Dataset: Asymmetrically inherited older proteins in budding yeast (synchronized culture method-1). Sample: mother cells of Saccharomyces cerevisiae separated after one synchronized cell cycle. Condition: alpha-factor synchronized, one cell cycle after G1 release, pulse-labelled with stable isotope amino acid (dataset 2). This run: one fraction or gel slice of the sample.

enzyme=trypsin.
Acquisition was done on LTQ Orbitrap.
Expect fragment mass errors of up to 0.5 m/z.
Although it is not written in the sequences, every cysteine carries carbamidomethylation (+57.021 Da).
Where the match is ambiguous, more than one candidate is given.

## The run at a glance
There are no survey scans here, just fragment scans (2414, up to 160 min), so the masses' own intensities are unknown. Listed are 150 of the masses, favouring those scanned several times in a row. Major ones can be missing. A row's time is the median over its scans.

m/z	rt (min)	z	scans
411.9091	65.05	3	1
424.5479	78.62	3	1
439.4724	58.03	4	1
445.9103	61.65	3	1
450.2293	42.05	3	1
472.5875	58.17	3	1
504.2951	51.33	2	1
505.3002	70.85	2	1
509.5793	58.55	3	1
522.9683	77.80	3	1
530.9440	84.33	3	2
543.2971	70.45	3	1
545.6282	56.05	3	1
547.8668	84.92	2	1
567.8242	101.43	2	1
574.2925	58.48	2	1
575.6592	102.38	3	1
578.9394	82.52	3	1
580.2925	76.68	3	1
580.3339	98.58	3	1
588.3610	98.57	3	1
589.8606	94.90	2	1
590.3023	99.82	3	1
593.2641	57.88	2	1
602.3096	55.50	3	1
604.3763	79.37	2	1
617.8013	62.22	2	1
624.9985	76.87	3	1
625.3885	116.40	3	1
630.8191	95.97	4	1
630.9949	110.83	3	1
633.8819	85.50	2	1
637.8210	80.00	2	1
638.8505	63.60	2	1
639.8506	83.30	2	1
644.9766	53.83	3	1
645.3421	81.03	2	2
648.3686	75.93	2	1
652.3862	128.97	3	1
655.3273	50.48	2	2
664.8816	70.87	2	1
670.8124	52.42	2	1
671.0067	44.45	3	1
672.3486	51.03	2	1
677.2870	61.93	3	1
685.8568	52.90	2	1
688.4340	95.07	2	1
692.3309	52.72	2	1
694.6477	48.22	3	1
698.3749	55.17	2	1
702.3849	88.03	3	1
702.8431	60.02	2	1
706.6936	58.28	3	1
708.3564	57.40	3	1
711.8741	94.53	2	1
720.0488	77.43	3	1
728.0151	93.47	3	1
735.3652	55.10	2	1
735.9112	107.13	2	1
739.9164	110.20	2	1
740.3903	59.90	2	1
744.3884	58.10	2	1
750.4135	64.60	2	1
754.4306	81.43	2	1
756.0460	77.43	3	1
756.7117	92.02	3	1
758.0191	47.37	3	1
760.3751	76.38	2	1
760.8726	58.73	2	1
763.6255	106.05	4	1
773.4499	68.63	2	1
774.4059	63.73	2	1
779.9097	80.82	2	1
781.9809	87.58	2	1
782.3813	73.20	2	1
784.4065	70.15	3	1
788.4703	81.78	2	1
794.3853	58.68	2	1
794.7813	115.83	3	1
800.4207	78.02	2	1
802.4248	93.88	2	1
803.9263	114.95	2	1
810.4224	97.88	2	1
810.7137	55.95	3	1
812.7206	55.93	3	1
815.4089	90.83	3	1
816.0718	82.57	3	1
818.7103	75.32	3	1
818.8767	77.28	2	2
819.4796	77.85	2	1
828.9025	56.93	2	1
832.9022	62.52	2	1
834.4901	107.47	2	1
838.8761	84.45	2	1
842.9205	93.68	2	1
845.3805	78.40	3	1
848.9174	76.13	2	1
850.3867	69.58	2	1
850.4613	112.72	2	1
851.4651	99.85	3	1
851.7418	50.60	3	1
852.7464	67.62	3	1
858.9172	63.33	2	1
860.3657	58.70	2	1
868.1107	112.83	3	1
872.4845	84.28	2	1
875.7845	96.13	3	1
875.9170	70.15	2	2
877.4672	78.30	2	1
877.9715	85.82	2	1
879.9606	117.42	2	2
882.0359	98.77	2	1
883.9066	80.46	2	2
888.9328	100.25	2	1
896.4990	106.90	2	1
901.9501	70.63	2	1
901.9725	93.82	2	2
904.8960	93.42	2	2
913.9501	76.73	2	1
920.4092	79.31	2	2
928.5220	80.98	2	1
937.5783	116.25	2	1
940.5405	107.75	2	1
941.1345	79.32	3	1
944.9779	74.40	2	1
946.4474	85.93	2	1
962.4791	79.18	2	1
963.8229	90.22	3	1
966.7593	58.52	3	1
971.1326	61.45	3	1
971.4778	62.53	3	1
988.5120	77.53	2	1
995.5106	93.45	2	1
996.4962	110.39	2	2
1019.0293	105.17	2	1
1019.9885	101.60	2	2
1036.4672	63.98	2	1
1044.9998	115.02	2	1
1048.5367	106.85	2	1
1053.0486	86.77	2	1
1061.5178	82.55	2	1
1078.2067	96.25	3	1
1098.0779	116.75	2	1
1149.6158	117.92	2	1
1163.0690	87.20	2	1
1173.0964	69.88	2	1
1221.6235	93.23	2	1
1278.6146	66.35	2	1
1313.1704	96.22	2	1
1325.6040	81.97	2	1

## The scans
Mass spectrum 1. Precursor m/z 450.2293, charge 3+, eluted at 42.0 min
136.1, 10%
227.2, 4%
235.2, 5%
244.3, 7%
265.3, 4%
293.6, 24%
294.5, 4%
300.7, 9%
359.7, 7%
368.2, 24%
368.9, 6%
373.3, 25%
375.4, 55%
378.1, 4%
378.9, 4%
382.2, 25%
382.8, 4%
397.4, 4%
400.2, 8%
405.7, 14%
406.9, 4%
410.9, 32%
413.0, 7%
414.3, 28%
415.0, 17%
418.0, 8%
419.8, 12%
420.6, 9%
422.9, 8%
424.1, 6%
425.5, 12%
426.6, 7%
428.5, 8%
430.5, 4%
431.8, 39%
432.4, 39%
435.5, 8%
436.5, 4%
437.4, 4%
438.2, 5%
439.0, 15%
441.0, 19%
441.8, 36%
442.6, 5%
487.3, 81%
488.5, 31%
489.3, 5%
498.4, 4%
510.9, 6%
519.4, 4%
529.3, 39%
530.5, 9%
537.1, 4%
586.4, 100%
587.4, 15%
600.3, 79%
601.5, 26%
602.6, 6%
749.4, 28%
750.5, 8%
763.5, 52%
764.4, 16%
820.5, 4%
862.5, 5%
Rank 1: KAEAEAYVNPEK
Certainty: 0.99
Lower-ranked matches: n/a
From: Heat shock protein STI1 (STI1, P15705)
Assignments: imm(Y) = 136.1 | y4^2+ = 244.3 | b5^2+ = 265.3 | y5^2+ = 293.6 | b6^2+ = 300.7 | y3 = 373.3 | y6^2+ = 375.4 | b7^2+ or b4-18 = 382.2 | b4 = 400.2 | y7^2+ = 410.9 | b8^2+ = 431.8 | y4 = 487.3 | y9^2+ = 510.9 | b5 = 529.3 | y5 = 586.4 | y5 13C = 587.4 | b6 = 600.3 | y6 = 749.4 | y6 13C = 750.5 | b7 = 763.5 | b7 13C = 764.4 | y7 = 820.5 | b8 = 862.5

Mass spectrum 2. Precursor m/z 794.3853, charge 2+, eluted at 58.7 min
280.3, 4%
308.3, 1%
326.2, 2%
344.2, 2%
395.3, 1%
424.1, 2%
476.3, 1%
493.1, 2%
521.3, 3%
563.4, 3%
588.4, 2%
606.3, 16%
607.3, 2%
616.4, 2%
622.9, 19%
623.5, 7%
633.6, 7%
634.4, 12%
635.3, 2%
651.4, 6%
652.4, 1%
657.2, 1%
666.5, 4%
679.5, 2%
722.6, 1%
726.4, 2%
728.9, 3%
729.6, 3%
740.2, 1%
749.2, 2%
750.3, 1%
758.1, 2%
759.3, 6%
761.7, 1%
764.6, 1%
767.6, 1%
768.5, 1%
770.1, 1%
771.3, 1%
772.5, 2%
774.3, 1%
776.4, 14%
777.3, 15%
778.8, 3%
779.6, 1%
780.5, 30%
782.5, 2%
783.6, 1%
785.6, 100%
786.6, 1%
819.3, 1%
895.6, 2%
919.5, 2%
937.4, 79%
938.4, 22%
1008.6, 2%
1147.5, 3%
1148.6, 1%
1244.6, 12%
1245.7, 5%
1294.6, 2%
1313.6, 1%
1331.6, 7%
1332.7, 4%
Rank 1: QQSPPIPNYSAEEK
Certainty: 0.99
Lower-ranked matches: n/a
From: Imidazole glycerol phosphate synthase hisHF (HIS7, P33734)
Assignments: b3-18 = 326.2 | b3 = 344.2 | b4-17 = 424.1 | b5-17 = 521.3 | y5 = 563.4 | y11^2+ = 622.9 | b6-17 = 634.4 | b6-17 13C = 635.3 | b6 = 651.4 | b6 13C = 652.4 | y12^2+ = 666.5 | y6 = 726.4 | parent-18^2+ = 785.6 | y8 = 937.4 | y8 13C = 938.4 | y10 = 1147.5 | y10 13C = 1148.6 | y11 = 1244.6 | y11 13C = 1245.7 | y12 = 1331.6 | y12 13C = 1332.7

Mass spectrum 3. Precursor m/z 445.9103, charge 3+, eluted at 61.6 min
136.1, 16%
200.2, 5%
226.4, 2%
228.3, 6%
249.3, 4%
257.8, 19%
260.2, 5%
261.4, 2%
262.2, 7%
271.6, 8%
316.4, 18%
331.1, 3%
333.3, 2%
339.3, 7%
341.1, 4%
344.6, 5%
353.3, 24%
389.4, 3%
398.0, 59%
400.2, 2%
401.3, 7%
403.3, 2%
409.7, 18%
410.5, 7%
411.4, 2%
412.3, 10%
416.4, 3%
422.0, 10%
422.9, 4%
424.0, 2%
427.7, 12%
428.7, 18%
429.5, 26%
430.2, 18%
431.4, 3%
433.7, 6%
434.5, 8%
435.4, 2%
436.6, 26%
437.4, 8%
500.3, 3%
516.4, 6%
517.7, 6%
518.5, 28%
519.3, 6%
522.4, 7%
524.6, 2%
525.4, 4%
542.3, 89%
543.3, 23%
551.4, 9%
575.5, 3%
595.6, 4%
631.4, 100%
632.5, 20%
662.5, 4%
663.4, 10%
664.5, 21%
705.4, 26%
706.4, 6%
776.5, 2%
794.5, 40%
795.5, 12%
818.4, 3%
Rank 1: KADNIYIEEIK
Certainty: 0.99
Lower-ranked matches: n/a
From: GMP synthase [glutamine-hydrolyzing] (GUA1, P38625)
Assignments: imm(Y) = 136.1 | b2 = 200.2 | y2 = 260.2 | b5^2+ = 271.6 | y5^2+ = 316.4 | b6^2+ = 353.3 | y6^2+ = 398.0 | b7^2+ = 409.7 | y4-18 = 500.3 | b5 = 542.3 | b5 13C = 543.3 | y5 = 631.4 | y5 13C = 632.5 | b6 = 705.4 | b6 13C = 706.4 | y6-18 = 776.5 | y6 = 794.5 | y6 13C = 795.5 | b7 = 818.4

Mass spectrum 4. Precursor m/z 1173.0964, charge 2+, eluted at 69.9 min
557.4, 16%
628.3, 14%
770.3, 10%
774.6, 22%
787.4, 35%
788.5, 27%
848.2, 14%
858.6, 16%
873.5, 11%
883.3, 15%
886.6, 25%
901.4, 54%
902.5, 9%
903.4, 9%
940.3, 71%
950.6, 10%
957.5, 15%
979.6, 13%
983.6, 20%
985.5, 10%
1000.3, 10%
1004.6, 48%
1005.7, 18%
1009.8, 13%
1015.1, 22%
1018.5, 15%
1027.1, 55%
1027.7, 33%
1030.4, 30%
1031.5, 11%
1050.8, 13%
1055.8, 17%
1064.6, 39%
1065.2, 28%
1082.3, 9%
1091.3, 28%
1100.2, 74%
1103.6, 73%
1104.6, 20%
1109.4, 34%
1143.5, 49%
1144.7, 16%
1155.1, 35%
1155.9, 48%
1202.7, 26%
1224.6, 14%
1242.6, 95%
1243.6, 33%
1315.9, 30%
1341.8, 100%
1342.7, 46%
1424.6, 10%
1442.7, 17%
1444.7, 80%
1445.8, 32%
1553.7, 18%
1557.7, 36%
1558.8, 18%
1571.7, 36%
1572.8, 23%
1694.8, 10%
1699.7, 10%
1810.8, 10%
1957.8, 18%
Rank 1: YESSPSHIELVVTEKEEAVAK
Certainty: 0.99
Lower-ranked matches: n/a
From: Large ribosomal subunit protein uL22A (RPL17A, P05740) (or a close relative)
Assignments: y6-18 = 628.3 | b7-18 = 770.3 | y7 = 774.6 | y15^2+ = 848.2 | a8 = 873.5 | b8-18 = 883.3 | y8-17 = 886.6 | b8 = 901.4 | b8 13C = 902.5 | y8 = 903.4 | y17^2+ = 940.3 | b17^2+ = 979.6 | y18^2+ = 983.6 | y9 = 1004.6 | y9 13C = 1005.7 | b18^2+ = 1015.1 | y19^2+ = 1027.1 | b9 = 1030.4 | b9 13C = 1031.5 | b19^2+ = 1064.6 | b20^2+ = 1100.2 | y10 = 1103.6 | y10 13C = 1104.6 | b10 = 1143.5 | y11 = 1202.7 | b11-18 = 1224.6 | b11 = 1242.6 | b11 13C = 1243.6 | y12 = 1315.9 | b12 = 1341.8 | b12 13C = 1342.7 | b13-18 = 1424.6 | b13 = 1442.7 | y13 = 1444.7 | y13 13C = 1445.8 | b14-18 = 1553.7 | y14 = 1557.7 | y14 13C = 1558.8 | b14 = 1571.7 | b14 13C = 1572.8 | y15 = 1694.8 | b15 = 1699.7 | b16-18 = 1810.8 | b17 = 1957.8

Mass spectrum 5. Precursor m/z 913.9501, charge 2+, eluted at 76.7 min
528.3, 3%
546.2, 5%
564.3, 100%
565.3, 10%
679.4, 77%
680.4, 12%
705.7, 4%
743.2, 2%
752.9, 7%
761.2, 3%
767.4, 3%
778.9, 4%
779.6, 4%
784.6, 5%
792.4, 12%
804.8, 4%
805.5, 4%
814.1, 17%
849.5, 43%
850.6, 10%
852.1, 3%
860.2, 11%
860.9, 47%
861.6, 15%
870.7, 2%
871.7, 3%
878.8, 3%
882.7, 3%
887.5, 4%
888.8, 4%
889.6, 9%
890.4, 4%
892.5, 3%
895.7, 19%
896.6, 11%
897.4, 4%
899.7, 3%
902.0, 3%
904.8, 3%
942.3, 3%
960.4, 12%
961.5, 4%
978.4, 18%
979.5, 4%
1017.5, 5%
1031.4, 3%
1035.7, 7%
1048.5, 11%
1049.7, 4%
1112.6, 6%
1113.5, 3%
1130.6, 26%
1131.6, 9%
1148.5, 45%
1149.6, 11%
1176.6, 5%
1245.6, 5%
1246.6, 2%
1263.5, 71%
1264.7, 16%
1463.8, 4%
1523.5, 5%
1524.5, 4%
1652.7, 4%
Rank 1: TVYSLSQQAGLDPYER
Certainty: 0.99
Lower-ranked matches: n/a
From: Nucleoporin NUP84 (NUP84, P52891)
Assignments: y4 or b5 = 564.3 | y5 = 679.4 | y5 13C = 680.4 | b7-18 = 761.2 | b7 = 779.6 | y6 = 792.4 | y14^2+ = 814.1 | y7 = 849.5 | y7 13C = 850.6 | b8-18 = 889.6 | b9-18 = 960.4 | b9 = 978.4 | b9 13C = 979.5 | b10-18 = 1017.5 | y9-17 = 1031.4 | b10 = 1035.7 | y9 = 1048.5 | y9 13C = 1049.7 | b11-18 = 1130.6 | b11 = 1148.5 | b11 13C = 1149.6 | y10 = 1176.6 | y11 = 1263.5 | y11 13C = 1264.7 | y13 = 1463.8 | b15 = 1652.7

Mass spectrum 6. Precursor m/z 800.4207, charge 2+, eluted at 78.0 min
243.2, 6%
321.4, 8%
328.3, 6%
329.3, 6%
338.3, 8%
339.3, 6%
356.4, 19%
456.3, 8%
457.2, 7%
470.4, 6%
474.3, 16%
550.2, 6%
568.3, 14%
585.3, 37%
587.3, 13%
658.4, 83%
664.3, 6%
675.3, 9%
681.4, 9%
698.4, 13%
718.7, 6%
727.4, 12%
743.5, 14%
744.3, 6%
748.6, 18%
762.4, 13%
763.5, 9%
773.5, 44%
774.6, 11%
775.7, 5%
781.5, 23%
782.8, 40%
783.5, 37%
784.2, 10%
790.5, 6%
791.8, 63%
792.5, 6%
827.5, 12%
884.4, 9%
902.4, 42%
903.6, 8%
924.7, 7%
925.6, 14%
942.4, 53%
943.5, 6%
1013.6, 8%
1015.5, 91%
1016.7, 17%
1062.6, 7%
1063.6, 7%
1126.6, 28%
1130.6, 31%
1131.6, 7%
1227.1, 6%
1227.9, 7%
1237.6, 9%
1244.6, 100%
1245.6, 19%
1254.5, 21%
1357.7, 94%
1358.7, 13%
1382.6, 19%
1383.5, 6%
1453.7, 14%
Rank 1: NKLNDLEDALQQAK
Certainty: 0.99
Lower-ranked matches: n/a
From: Keratin, type II cytoskeletal 1 (KRT1, P04264, Homo sapiens) (or a close relative), a common contaminant
Assignments: b2 = 243.2 | y3-17 = 329.3 | b3-18 = 338.3 | b3 = 356.4 | y4-18 = 456.3 | b4 = 470.4 | y4 = 474.3 | b5-17 = 568.3 | b5 = 585.3 | y5 = 587.3 | y6 = 658.4 | b6-17 = 681.4 | b6 = 698.4 | b13^2+ = 727.4 | y13^2+ = 743.5 | y7 = 773.5 | y7 13C = 774.6 | parent-18^2+ = 791.8 | b7 = 827.5 | y8-18 = 884.4 | y8 = 902.4 | b8 = 942.4 | b8 13C = 943.5 | b9 = 1013.6 | y9 = 1015.5 | b10 = 1126.6 | y10 = 1130.6 | y10 13C = 1131.6 | b11-17 = 1237.6 | y11 = 1244.6 | y11 13C = 1245.6 | b11 = 1254.5 | y12 = 1357.7 | y12 13C = 1358.7 | b12 = 1382.6 | b12 13C = 1383.5 | b13 = 1453.7

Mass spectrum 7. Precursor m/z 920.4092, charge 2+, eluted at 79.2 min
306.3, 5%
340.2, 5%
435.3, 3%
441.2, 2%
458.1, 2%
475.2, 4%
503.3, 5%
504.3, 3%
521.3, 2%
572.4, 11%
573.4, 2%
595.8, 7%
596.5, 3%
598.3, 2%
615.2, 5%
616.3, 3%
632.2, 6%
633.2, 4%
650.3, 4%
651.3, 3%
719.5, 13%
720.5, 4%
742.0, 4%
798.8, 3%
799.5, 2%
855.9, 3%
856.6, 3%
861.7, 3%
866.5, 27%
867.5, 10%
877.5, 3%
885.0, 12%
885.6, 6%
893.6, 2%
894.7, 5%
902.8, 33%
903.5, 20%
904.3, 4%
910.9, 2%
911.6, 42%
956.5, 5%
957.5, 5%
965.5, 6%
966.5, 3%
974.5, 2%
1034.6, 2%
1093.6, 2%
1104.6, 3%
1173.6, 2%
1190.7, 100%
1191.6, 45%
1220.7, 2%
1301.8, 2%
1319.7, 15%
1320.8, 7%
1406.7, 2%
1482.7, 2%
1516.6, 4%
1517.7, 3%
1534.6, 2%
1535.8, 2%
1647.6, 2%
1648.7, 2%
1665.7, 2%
Rank 1: ENNYEPQVFFHEMR
Certainty: 0.99
Lower-ranked matches: n/a
From: C-22 sterol desaturase ERG5 (ERG5, P54781)
Assignments: y2 = 306.3 | b3-18 = 340.2 | y3 = 435.3 | b4-18 = 503.3 | b4 = 521.3 | y4 = 572.4 | y4 13C = 573.4 | y9^2+ = 595.8 | b5-18 = 632.2 | b5 = 650.3 | y5 = 719.5 | y5 13C = 720.5 | y11^2+ = 742.0 | y13^2+ = 855.9 | y6 = 866.5 | y6 13C = 867.5 | parent-18^2+ = 911.6 | b8-18 = 956.5 | y7 = 965.5 | y7 13C = 966.5 | b8 = 974.5 | y8 = 1093.6 | b9-17 = 1104.6 | y9-17 = 1173.6 | y9 = 1190.7 | y9 13C = 1191.6 | y10-18 = 1301.8 | y10 = 1319.7 | y10 13C = 1320.8 | y11 = 1482.7 | b12 = 1534.6 | b12 13C = 1535.8 | b13 = 1665.7

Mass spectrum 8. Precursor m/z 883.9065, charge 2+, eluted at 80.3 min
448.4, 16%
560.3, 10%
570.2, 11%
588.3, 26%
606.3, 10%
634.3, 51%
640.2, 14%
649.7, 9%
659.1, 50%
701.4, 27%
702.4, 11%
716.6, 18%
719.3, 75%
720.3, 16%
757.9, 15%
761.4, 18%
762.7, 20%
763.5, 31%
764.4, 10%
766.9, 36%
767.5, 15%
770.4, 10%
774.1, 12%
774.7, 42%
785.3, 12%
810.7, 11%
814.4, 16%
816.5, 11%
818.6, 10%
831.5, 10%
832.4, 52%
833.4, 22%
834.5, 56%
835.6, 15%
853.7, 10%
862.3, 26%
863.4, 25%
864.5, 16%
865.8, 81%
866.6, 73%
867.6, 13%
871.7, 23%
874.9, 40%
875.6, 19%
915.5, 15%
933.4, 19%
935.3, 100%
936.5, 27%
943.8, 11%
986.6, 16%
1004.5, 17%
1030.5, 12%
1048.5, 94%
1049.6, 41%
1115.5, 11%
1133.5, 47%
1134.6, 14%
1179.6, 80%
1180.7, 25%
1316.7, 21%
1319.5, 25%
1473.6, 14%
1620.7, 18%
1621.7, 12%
Rank 1: SFTDHMLTAEWTAEK
Certainty: 0.99
Lower-ranked matches: n/a
From: Branched-chain-amino-acid aminotransferase, cytosolic (BAT2, P47176)
Assignments: y4 = 448.4 | a5 = 560.3 | b5-18 = 570.2 | b5 = 588.3 | y5 = 634.3 | y11^2+ = 659.1 | b6-18 = 701.4 | b6-18 13C = 702.4 | y12^2+ = 716.6 | b6 = 719.3 | b6 13C = 720.3 | y6 = 763.5 | y6 13C = 764.4 | y13^2+ = 766.9 | b7-18 = 814.4 | b7 = 832.4 | b7 13C = 833.4 | y7 = 834.5 | y7 13C = 835.6 | parent-18^2+ = 874.9 | b8-18 = 915.5 | b8 = 933.4 | y8 = 935.3 | y8 13C = 936.5 | b9-18 = 986.6 | b9 = 1004.5 | y9-18 = 1030.5 | y9 = 1048.5 | y9 13C = 1049.6 | b10-18 = 1115.5 | b10 = 1133.5 | b10 13C = 1134.6 | y10 = 1179.6 | y10 13C = 1180.7 | y11 = 1316.7 | b11 = 1319.5 | b13-18 = 1473.6 | b14 = 1620.7 | b14 13C = 1621.7

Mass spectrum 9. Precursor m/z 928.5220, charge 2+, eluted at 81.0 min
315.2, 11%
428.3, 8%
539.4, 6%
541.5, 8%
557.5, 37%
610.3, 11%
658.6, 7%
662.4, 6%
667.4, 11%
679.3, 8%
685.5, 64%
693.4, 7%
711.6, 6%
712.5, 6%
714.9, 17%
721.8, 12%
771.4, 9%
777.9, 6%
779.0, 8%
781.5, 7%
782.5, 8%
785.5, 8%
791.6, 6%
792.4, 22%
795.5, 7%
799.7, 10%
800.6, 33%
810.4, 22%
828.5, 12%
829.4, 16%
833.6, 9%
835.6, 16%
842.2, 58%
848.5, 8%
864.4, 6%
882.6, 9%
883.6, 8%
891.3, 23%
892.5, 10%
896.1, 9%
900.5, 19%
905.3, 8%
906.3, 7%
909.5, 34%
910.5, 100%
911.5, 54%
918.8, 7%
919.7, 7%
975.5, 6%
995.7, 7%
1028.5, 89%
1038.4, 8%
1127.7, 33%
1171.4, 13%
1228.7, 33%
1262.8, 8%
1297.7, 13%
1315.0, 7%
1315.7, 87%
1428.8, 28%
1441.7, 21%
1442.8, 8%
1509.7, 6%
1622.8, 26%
Rank 1: GEQILSTVVEDKPLLSK
Certainty: 0.99
Lower-ranked matches: n/a
From: Small nuclear ribonucleoprotein-associated protein B (SMB1, P40018)
Assignments: b3 = 315.2 | b4 = 428.3 | y5-18 = 539.4 | b5 = 541.5 | y5 = 557.5 | b6-18 = 610.3 | y12^2+ = 658.6 | y6-18 = 667.4 | y6 = 685.5 | b7-18 = 711.6 | b7-17 = 712.5 | y13^2+ = 714.9 | y14^2+ = 771.4 | y7-18 = 782.5 | y7 = 800.6 | b8-18 = 810.4 | b8 = 828.5 | y15^2+ = 835.6 | b9-18 = 909.5 | b9-17 = 910.5 | b9-17 13C = 911.5 | y9 = 1028.5 | b10-18 = 1038.4 | y10 = 1127.7 | b11 = 1171.4 | y11 = 1228.7 | y12-18 = 1297.7 | y12 = 1315.7 | y13 = 1428.8 | b14 = 1509.7 | b15 = 1622.8

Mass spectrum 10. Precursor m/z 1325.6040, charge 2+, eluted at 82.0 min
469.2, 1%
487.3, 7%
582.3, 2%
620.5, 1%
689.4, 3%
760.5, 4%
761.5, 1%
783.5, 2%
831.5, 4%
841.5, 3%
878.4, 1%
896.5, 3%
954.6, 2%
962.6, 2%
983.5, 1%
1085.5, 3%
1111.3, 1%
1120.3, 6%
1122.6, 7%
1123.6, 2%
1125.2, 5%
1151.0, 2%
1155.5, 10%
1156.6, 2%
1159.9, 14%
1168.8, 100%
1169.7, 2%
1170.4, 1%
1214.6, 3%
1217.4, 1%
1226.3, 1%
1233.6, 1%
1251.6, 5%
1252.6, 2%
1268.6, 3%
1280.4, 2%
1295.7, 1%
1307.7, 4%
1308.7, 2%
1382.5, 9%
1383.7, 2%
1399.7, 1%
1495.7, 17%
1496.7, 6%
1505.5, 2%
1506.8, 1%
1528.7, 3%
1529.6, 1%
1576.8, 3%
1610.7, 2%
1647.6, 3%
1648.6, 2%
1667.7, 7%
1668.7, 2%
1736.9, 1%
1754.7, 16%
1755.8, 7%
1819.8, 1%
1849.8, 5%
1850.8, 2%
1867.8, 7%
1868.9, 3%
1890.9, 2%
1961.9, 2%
Rank 1: AKDPHAYISGDIMECMAASDNVVR
Certainty: 0.99
Lower-ranked matches: n/a
From: Mannose-6-phosphate isomerase (PMI40, P29952)
Assignments: y4 = 487.3 | y6 = 689.4 | y7 = 760.5 | y7 13C = 761.5 | y8 = 831.5 | b8-18 = 878.4 | b8 = 896.5 | y9 = 962.6 | y10 = 1122.6 | y10 13C = 1123.6 | b11 = 1155.5 | b11 13C = 1156.6 | y21-18^2+ or y21-17^2+ = 1159.9 | y21^2+ = 1168.8 | b12 = 1268.6 | y12 = 1382.5 | y12 13C = 1383.7 | y13 = 1495.7 | y13 13C = 1496.7 | b14 = 1528.7 | b14 13C = 1529.6 | y15 = 1667.7 | y15 13C = 1668.7 | y16 = 1754.7 | y16 13C = 1755.8 | y17-18 = 1849.8 | y17 = 1867.8 | y17 13C = 1868.9 | b18 = 1961.9

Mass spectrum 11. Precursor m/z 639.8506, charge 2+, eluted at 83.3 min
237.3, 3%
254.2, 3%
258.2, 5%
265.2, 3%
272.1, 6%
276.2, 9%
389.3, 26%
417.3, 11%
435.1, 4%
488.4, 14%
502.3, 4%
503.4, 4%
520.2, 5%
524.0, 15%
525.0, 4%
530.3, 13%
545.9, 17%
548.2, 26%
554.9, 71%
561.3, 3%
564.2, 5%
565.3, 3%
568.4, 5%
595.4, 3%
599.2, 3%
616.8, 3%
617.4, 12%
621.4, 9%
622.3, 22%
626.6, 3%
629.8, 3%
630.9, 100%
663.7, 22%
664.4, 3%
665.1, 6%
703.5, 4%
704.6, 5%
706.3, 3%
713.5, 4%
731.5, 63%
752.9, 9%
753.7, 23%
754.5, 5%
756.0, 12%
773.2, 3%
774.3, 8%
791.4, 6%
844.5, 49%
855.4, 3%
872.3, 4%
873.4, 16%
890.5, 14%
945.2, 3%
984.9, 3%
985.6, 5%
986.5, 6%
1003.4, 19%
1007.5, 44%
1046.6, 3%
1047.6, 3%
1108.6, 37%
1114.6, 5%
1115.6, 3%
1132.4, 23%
Rank 1: GITYLNEVLEK
Certainty: 0.99
Lower-ranked matches: n/a
From: Nucleoporin NUP57 (NUP57, P48837)
Assignments: b3-18 = 254.2 | y2-18 = 258.2 | b3 = 272.1 | y2 = 276.2 | y3 = 389.3 | b4-18 = 417.3 | b4 = 435.1 | y4 = 488.4 | b5-18 = 530.3 | y9-18^2+ = 545.9 | b5 = 548.2 | y9^2+ = 554.9 | y5 = 617.4 | parent-18^2+ = 630.9 | y6-18 = 713.5 | y6 = 731.5 | b7-17 = 774.3 | b7 = 791.4 | y7 = 844.5 | b8-17 = 873.4 | b8 = 890.5 | b9-18 = 985.6 | b9-17 = 986.5 | y8 = 1007.5 | y9 = 1108.6 | b10-18 = 1114.6

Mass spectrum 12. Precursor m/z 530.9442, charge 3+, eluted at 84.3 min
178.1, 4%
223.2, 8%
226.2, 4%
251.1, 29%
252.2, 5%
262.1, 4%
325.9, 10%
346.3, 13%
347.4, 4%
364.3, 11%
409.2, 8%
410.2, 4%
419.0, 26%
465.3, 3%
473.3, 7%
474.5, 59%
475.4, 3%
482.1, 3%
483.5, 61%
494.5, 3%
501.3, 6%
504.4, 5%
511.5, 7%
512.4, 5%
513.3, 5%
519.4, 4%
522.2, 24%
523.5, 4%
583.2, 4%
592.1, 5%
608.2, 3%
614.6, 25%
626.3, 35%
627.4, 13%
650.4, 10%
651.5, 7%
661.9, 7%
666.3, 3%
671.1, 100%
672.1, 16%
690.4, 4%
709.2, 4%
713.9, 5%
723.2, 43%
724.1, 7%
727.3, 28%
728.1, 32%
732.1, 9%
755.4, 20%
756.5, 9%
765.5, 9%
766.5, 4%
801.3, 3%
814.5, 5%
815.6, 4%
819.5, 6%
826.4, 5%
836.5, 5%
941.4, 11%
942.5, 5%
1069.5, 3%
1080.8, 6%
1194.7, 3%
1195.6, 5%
Rank 1: HLIFDEADKLFDK
Certainty: 0.99
Lower-ranked matches: n/a
From: ATP-dependent RNA helicase ROK1 (ROK1, P45818)
Assignments: a2 = 223.2 | b2 = 251.1 | y2 = 262.1 | y5^2+ = 325.9 | b3-18 = 346.3 | b3 = 364.3 | y3 = 409.2 | y7^2+ = 419.0 | y8-18^2+ = 474.5 | y8^2+ = 483.5 | y4 = 522.2 | y10^2+ = 614.6 | b5 = 626.3 | b5 13C = 627.4 | y5 = 650.4 | y11^2+ = 671.1 | b12^2+ = 723.2 | y12^2+ = 727.3 | b6 = 755.4 | b6 13C = 756.5 | y6 = 765.5 | y6 13C = 766.5 | b7 = 826.4 | y7 = 836.5 | b8 = 941.4 | b8 13C = 942.5 | b9 = 1069.5

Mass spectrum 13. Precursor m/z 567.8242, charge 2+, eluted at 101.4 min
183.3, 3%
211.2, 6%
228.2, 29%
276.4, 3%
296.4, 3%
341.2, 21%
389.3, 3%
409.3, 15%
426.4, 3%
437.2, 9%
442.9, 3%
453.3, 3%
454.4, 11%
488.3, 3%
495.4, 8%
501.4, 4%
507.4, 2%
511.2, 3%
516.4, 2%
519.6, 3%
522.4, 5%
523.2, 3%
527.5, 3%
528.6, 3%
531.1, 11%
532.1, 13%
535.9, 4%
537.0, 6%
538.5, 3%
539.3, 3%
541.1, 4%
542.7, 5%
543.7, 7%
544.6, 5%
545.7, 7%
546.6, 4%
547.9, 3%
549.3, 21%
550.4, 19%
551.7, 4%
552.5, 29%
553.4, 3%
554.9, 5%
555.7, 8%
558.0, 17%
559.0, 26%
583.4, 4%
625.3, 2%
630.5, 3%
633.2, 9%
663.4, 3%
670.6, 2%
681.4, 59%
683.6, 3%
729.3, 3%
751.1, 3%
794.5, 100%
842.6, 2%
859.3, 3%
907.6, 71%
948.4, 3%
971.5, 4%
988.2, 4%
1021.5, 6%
Rank 1: LNILEYLEK
Certainty: 0.99
Lower-ranked matches: n/a
From: Origin recognition complex subunit 4 (ORC4, P54791)
Assignments: b2-17 = 211.2 | b2 = 228.2 | y2 = 276.4 | b3 = 341.2 | y3 = 389.3 | b4-17 = 437.2 | b4 or y7^2+ = 454.4 | y4 = 552.5 | y4 13C = 553.4 | parent-18^2+ = 559.0 | b5 = 583.4 | y5-18 = 663.4 | y5 = 681.4 | y6 = 794.5 | b7-17 = 842.6 | y7 = 907.6 | b8-17 = 971.5 | y8 = 1021.5

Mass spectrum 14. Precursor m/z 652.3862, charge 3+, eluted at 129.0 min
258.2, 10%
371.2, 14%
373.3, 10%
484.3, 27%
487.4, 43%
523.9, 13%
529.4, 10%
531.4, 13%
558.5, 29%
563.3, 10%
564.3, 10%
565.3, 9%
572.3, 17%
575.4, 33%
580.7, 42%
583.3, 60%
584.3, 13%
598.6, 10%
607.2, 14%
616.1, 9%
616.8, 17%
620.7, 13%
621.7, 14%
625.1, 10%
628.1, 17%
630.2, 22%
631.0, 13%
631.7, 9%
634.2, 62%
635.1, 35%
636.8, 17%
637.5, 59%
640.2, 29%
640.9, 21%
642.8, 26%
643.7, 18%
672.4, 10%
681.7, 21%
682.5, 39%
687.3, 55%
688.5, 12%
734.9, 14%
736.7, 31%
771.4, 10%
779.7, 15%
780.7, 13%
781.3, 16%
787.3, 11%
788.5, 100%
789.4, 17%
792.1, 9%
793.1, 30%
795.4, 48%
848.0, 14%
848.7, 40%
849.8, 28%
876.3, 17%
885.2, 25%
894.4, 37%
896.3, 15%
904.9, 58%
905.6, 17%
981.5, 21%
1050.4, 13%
Rank 1: GEALLVVLVSSVTEANIIK
Certainty: 0.99
Lower-ranked matches: n/a
From: Small ribosomal subunit protein eS12 (RPS12, P48589)
Assignments: b3 = 258.2 | b4 = 371.2 | y3 = 373.3 | b5 = 484.3 | y4 = 487.4 | y10^2+ = 531.4 | y5 = 558.5 | b12-18^2+ = 575.4 | y11^2+ = 580.7 | b6 = 583.3 | b6 13C = 584.3 | y12^2+ = 637.5 | b7 = 682.5 | y6 or y13^2+ = 687.3 | b15^2+ = 734.9 | y14^2+ = 736.7 | y7 = 788.5 | y7 13C = 789.4 | b16^2+ = 792.1 | y15^2+ = 793.1 | b8 = 795.4 | b17^2+ = 848.7 | y17^2+ = 885.2 | b9 = 894.4 | b18^2+ = 904.9 | b10 = 981.5

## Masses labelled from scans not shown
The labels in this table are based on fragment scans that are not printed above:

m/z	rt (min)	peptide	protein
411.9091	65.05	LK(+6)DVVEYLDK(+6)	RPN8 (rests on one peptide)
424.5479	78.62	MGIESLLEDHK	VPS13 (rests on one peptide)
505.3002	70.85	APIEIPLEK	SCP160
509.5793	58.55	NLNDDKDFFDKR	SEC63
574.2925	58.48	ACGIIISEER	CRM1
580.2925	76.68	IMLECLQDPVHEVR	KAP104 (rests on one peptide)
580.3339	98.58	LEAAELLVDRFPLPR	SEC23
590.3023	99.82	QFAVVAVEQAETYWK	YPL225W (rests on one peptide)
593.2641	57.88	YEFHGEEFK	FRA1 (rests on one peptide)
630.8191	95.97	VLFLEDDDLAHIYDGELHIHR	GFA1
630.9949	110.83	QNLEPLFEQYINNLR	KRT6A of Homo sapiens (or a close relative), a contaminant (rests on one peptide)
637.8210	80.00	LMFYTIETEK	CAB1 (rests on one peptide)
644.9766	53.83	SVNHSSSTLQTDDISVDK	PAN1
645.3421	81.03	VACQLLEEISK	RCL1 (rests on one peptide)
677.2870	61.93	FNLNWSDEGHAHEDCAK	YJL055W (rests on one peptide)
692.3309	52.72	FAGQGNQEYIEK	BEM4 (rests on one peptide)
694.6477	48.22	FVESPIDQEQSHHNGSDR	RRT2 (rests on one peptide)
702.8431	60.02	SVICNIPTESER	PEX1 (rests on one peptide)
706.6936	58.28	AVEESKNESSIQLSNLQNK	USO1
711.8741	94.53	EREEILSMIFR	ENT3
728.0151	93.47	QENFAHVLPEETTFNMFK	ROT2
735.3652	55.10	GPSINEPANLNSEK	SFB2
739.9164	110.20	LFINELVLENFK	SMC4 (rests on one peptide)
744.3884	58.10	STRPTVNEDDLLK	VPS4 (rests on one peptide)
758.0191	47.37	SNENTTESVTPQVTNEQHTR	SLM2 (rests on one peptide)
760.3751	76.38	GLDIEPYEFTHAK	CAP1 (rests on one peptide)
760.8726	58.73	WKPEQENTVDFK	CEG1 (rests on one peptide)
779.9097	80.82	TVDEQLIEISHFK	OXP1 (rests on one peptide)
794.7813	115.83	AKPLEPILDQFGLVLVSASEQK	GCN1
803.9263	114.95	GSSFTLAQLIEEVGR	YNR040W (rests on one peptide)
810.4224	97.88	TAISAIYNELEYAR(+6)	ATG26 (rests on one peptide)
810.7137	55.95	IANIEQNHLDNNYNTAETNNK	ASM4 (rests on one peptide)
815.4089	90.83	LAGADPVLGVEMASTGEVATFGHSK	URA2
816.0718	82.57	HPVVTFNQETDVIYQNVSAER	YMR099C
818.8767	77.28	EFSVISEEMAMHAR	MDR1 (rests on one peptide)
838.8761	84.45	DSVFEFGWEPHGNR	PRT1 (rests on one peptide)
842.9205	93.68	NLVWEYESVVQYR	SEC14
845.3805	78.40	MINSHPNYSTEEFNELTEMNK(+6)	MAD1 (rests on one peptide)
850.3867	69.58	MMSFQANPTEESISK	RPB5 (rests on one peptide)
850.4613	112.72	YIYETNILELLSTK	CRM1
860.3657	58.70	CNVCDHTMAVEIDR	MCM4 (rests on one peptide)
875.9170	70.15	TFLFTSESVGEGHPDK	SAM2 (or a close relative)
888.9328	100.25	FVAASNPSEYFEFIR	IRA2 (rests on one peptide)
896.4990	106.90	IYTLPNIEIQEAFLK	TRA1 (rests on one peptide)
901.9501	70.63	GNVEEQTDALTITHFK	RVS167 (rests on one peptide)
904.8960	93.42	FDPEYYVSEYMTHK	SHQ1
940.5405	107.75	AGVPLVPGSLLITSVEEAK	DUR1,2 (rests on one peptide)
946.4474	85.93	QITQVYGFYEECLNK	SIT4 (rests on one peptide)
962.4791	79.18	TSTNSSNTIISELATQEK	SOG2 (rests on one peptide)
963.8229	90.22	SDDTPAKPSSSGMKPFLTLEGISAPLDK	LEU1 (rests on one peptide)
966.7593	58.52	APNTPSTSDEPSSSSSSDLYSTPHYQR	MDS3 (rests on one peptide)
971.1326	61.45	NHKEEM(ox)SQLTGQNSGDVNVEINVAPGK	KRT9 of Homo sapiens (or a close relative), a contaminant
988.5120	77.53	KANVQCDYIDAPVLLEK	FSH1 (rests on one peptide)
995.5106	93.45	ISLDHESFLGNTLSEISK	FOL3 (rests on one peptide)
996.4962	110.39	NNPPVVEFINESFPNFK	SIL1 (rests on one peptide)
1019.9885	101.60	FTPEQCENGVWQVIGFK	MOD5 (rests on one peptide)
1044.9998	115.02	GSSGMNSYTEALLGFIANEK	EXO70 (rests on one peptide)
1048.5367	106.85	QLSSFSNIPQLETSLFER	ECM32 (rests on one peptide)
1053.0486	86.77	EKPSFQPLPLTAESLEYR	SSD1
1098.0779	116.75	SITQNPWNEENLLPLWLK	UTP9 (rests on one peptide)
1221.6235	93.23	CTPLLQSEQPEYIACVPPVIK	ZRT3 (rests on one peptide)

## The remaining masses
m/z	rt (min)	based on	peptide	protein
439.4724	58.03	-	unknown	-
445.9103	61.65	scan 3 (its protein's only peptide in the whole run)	KADNIYIEEIK	GUA1 (rests on one peptide)
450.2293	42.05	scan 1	KAEAEAYVNPEK	STI1
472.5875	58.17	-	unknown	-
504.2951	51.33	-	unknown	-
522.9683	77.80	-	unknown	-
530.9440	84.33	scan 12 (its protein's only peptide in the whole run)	HLIFDEADKLFDK	ROK1 (rests on one peptide)
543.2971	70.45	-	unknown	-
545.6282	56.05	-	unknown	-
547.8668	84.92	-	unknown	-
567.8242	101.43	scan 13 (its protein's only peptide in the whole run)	LNILEYLEK	ORC4 (rests on one peptide)
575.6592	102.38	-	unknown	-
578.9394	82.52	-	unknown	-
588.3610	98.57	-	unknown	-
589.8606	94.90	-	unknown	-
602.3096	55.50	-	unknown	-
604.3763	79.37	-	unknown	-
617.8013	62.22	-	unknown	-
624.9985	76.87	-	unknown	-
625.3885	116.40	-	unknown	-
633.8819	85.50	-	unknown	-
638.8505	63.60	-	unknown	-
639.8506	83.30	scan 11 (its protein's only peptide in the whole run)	GITYLNEVLEK	NUP57 (rests on one peptide)
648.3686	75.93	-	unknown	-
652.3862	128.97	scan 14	GEALLVVLVSSVTEANIIK	RPS12
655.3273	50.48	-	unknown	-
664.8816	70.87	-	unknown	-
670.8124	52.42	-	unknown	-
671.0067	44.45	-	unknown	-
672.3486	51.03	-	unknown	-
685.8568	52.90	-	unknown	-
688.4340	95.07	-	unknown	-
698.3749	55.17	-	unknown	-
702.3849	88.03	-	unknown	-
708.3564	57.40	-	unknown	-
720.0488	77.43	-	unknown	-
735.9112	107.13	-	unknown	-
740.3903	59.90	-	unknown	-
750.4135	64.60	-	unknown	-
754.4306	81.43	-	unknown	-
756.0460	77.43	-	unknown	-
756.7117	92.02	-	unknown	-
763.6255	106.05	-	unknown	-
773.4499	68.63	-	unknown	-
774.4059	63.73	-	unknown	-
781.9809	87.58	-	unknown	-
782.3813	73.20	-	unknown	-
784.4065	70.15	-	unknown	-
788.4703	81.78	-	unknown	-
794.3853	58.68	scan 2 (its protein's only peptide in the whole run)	QQSPPIPNYSAEEK	HIS7 (rests on one peptide)
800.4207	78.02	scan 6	NKLNDLEDALQQAK	KRT1 of Homo sapiens (or a close relative), a contaminant
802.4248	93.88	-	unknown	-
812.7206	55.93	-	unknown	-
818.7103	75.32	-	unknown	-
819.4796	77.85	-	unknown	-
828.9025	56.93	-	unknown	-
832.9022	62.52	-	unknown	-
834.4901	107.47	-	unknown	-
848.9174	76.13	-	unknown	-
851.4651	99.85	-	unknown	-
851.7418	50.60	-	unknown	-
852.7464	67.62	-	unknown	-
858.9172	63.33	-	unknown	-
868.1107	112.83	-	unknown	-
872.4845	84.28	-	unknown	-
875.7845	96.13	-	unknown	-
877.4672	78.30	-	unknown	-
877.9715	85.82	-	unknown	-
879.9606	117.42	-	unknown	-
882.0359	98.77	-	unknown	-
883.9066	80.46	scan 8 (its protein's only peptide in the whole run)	SFTDHMLTAEWTAEK	BAT2 (rests on one peptide)
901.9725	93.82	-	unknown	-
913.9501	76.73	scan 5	TVYSLSQQAGLDPYER	NUP84
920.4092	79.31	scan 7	ENNYEPQVFFHEMR	ERG5
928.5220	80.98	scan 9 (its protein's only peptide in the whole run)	GEQILSTVVEDKPLLSK	SMB1 (rests on one peptide)
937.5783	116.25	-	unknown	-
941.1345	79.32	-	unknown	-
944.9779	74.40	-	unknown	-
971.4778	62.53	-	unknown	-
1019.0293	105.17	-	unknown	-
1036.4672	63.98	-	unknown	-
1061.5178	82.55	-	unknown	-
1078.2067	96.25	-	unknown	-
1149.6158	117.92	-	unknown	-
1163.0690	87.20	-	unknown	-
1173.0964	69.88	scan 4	YESSPSHIELVVTEKEEAVAK	RPL17A (or a close relative)
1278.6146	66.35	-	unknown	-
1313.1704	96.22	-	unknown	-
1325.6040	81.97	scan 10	AKDPHAYISGDIMECMAASDNVVR	PMI40

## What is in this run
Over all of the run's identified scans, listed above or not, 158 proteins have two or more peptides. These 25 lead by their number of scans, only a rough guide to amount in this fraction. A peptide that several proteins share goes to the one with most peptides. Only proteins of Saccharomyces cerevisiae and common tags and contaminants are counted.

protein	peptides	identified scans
Glyceraldehyde-3-phosphate dehydrogenase 2 (TDH2, P00358) (or a close relative)	4	91
Alcohol dehydrogenase 1 (ADH1, P00330)	2	60
Phosphoglycerate kinase (PGK1, P00560)	2	33
Small ribosomal subunit protein uS9A (RPS16A, P0CX51)	2	28
Small ribosomal subunit protein uS8A (RPS22A, P0C0W1) (or a close relative)	3	24
Elongation factor 3A (YEF3, P16521)	4	22
Elongation factor 1-alpha (TEF1, P02994)	4	21
Ketol-acid reductoisomerase, mitochondrial (ILV5, P06168)	3	20
Actin (ACT1, P60010)	3	16
Fatty acid synthase subunit alpha (FAS2, P19097)	6	12
Acetyl-CoA carboxylase (ACC1, Q00955)	8	11
Keratin, type I cytoskeletal 9 (KRT9, P35527, Homo sapiens), a common contaminant	3	10
Long-chain-fatty-acid--CoA ligase 1 (FAA1, P30624)	4	8
Alanine--tRNA ligase, mitochondrial (ALA1, P40825)	5	7
Serine--tRNA ligase, cytoplasmic (SES1, P07284)	4	7
Fatty acid synthase subunit beta (FAS1, P07149)	4	7
S-adenosylmethionine synthase 2 (SAM2, P19358)	3	7
Valine--tRNA ligase, mitochondrial (VAS1, P07806)	5	6
Heat shock protein SSA2 (SSA2, P10592)	5	6
Midasin (MDN1, Q12019)	4	6
Protein transport protein SEC23 (SEC23, P15303)	4	6
Pyruvate decarboxylase isozyme 1 (PDC1, P06169)	3	6
Pre-mRNA-splicing factor ATP-dependent RNA helicase PRP43 (PRP43, P53131)	3	6
Large ribosomal subunit protein uL22A (RPL17A, P05740) (or a close relative)	3	6
Obg-like ATPase 1 (OLA1, P38219)	2	6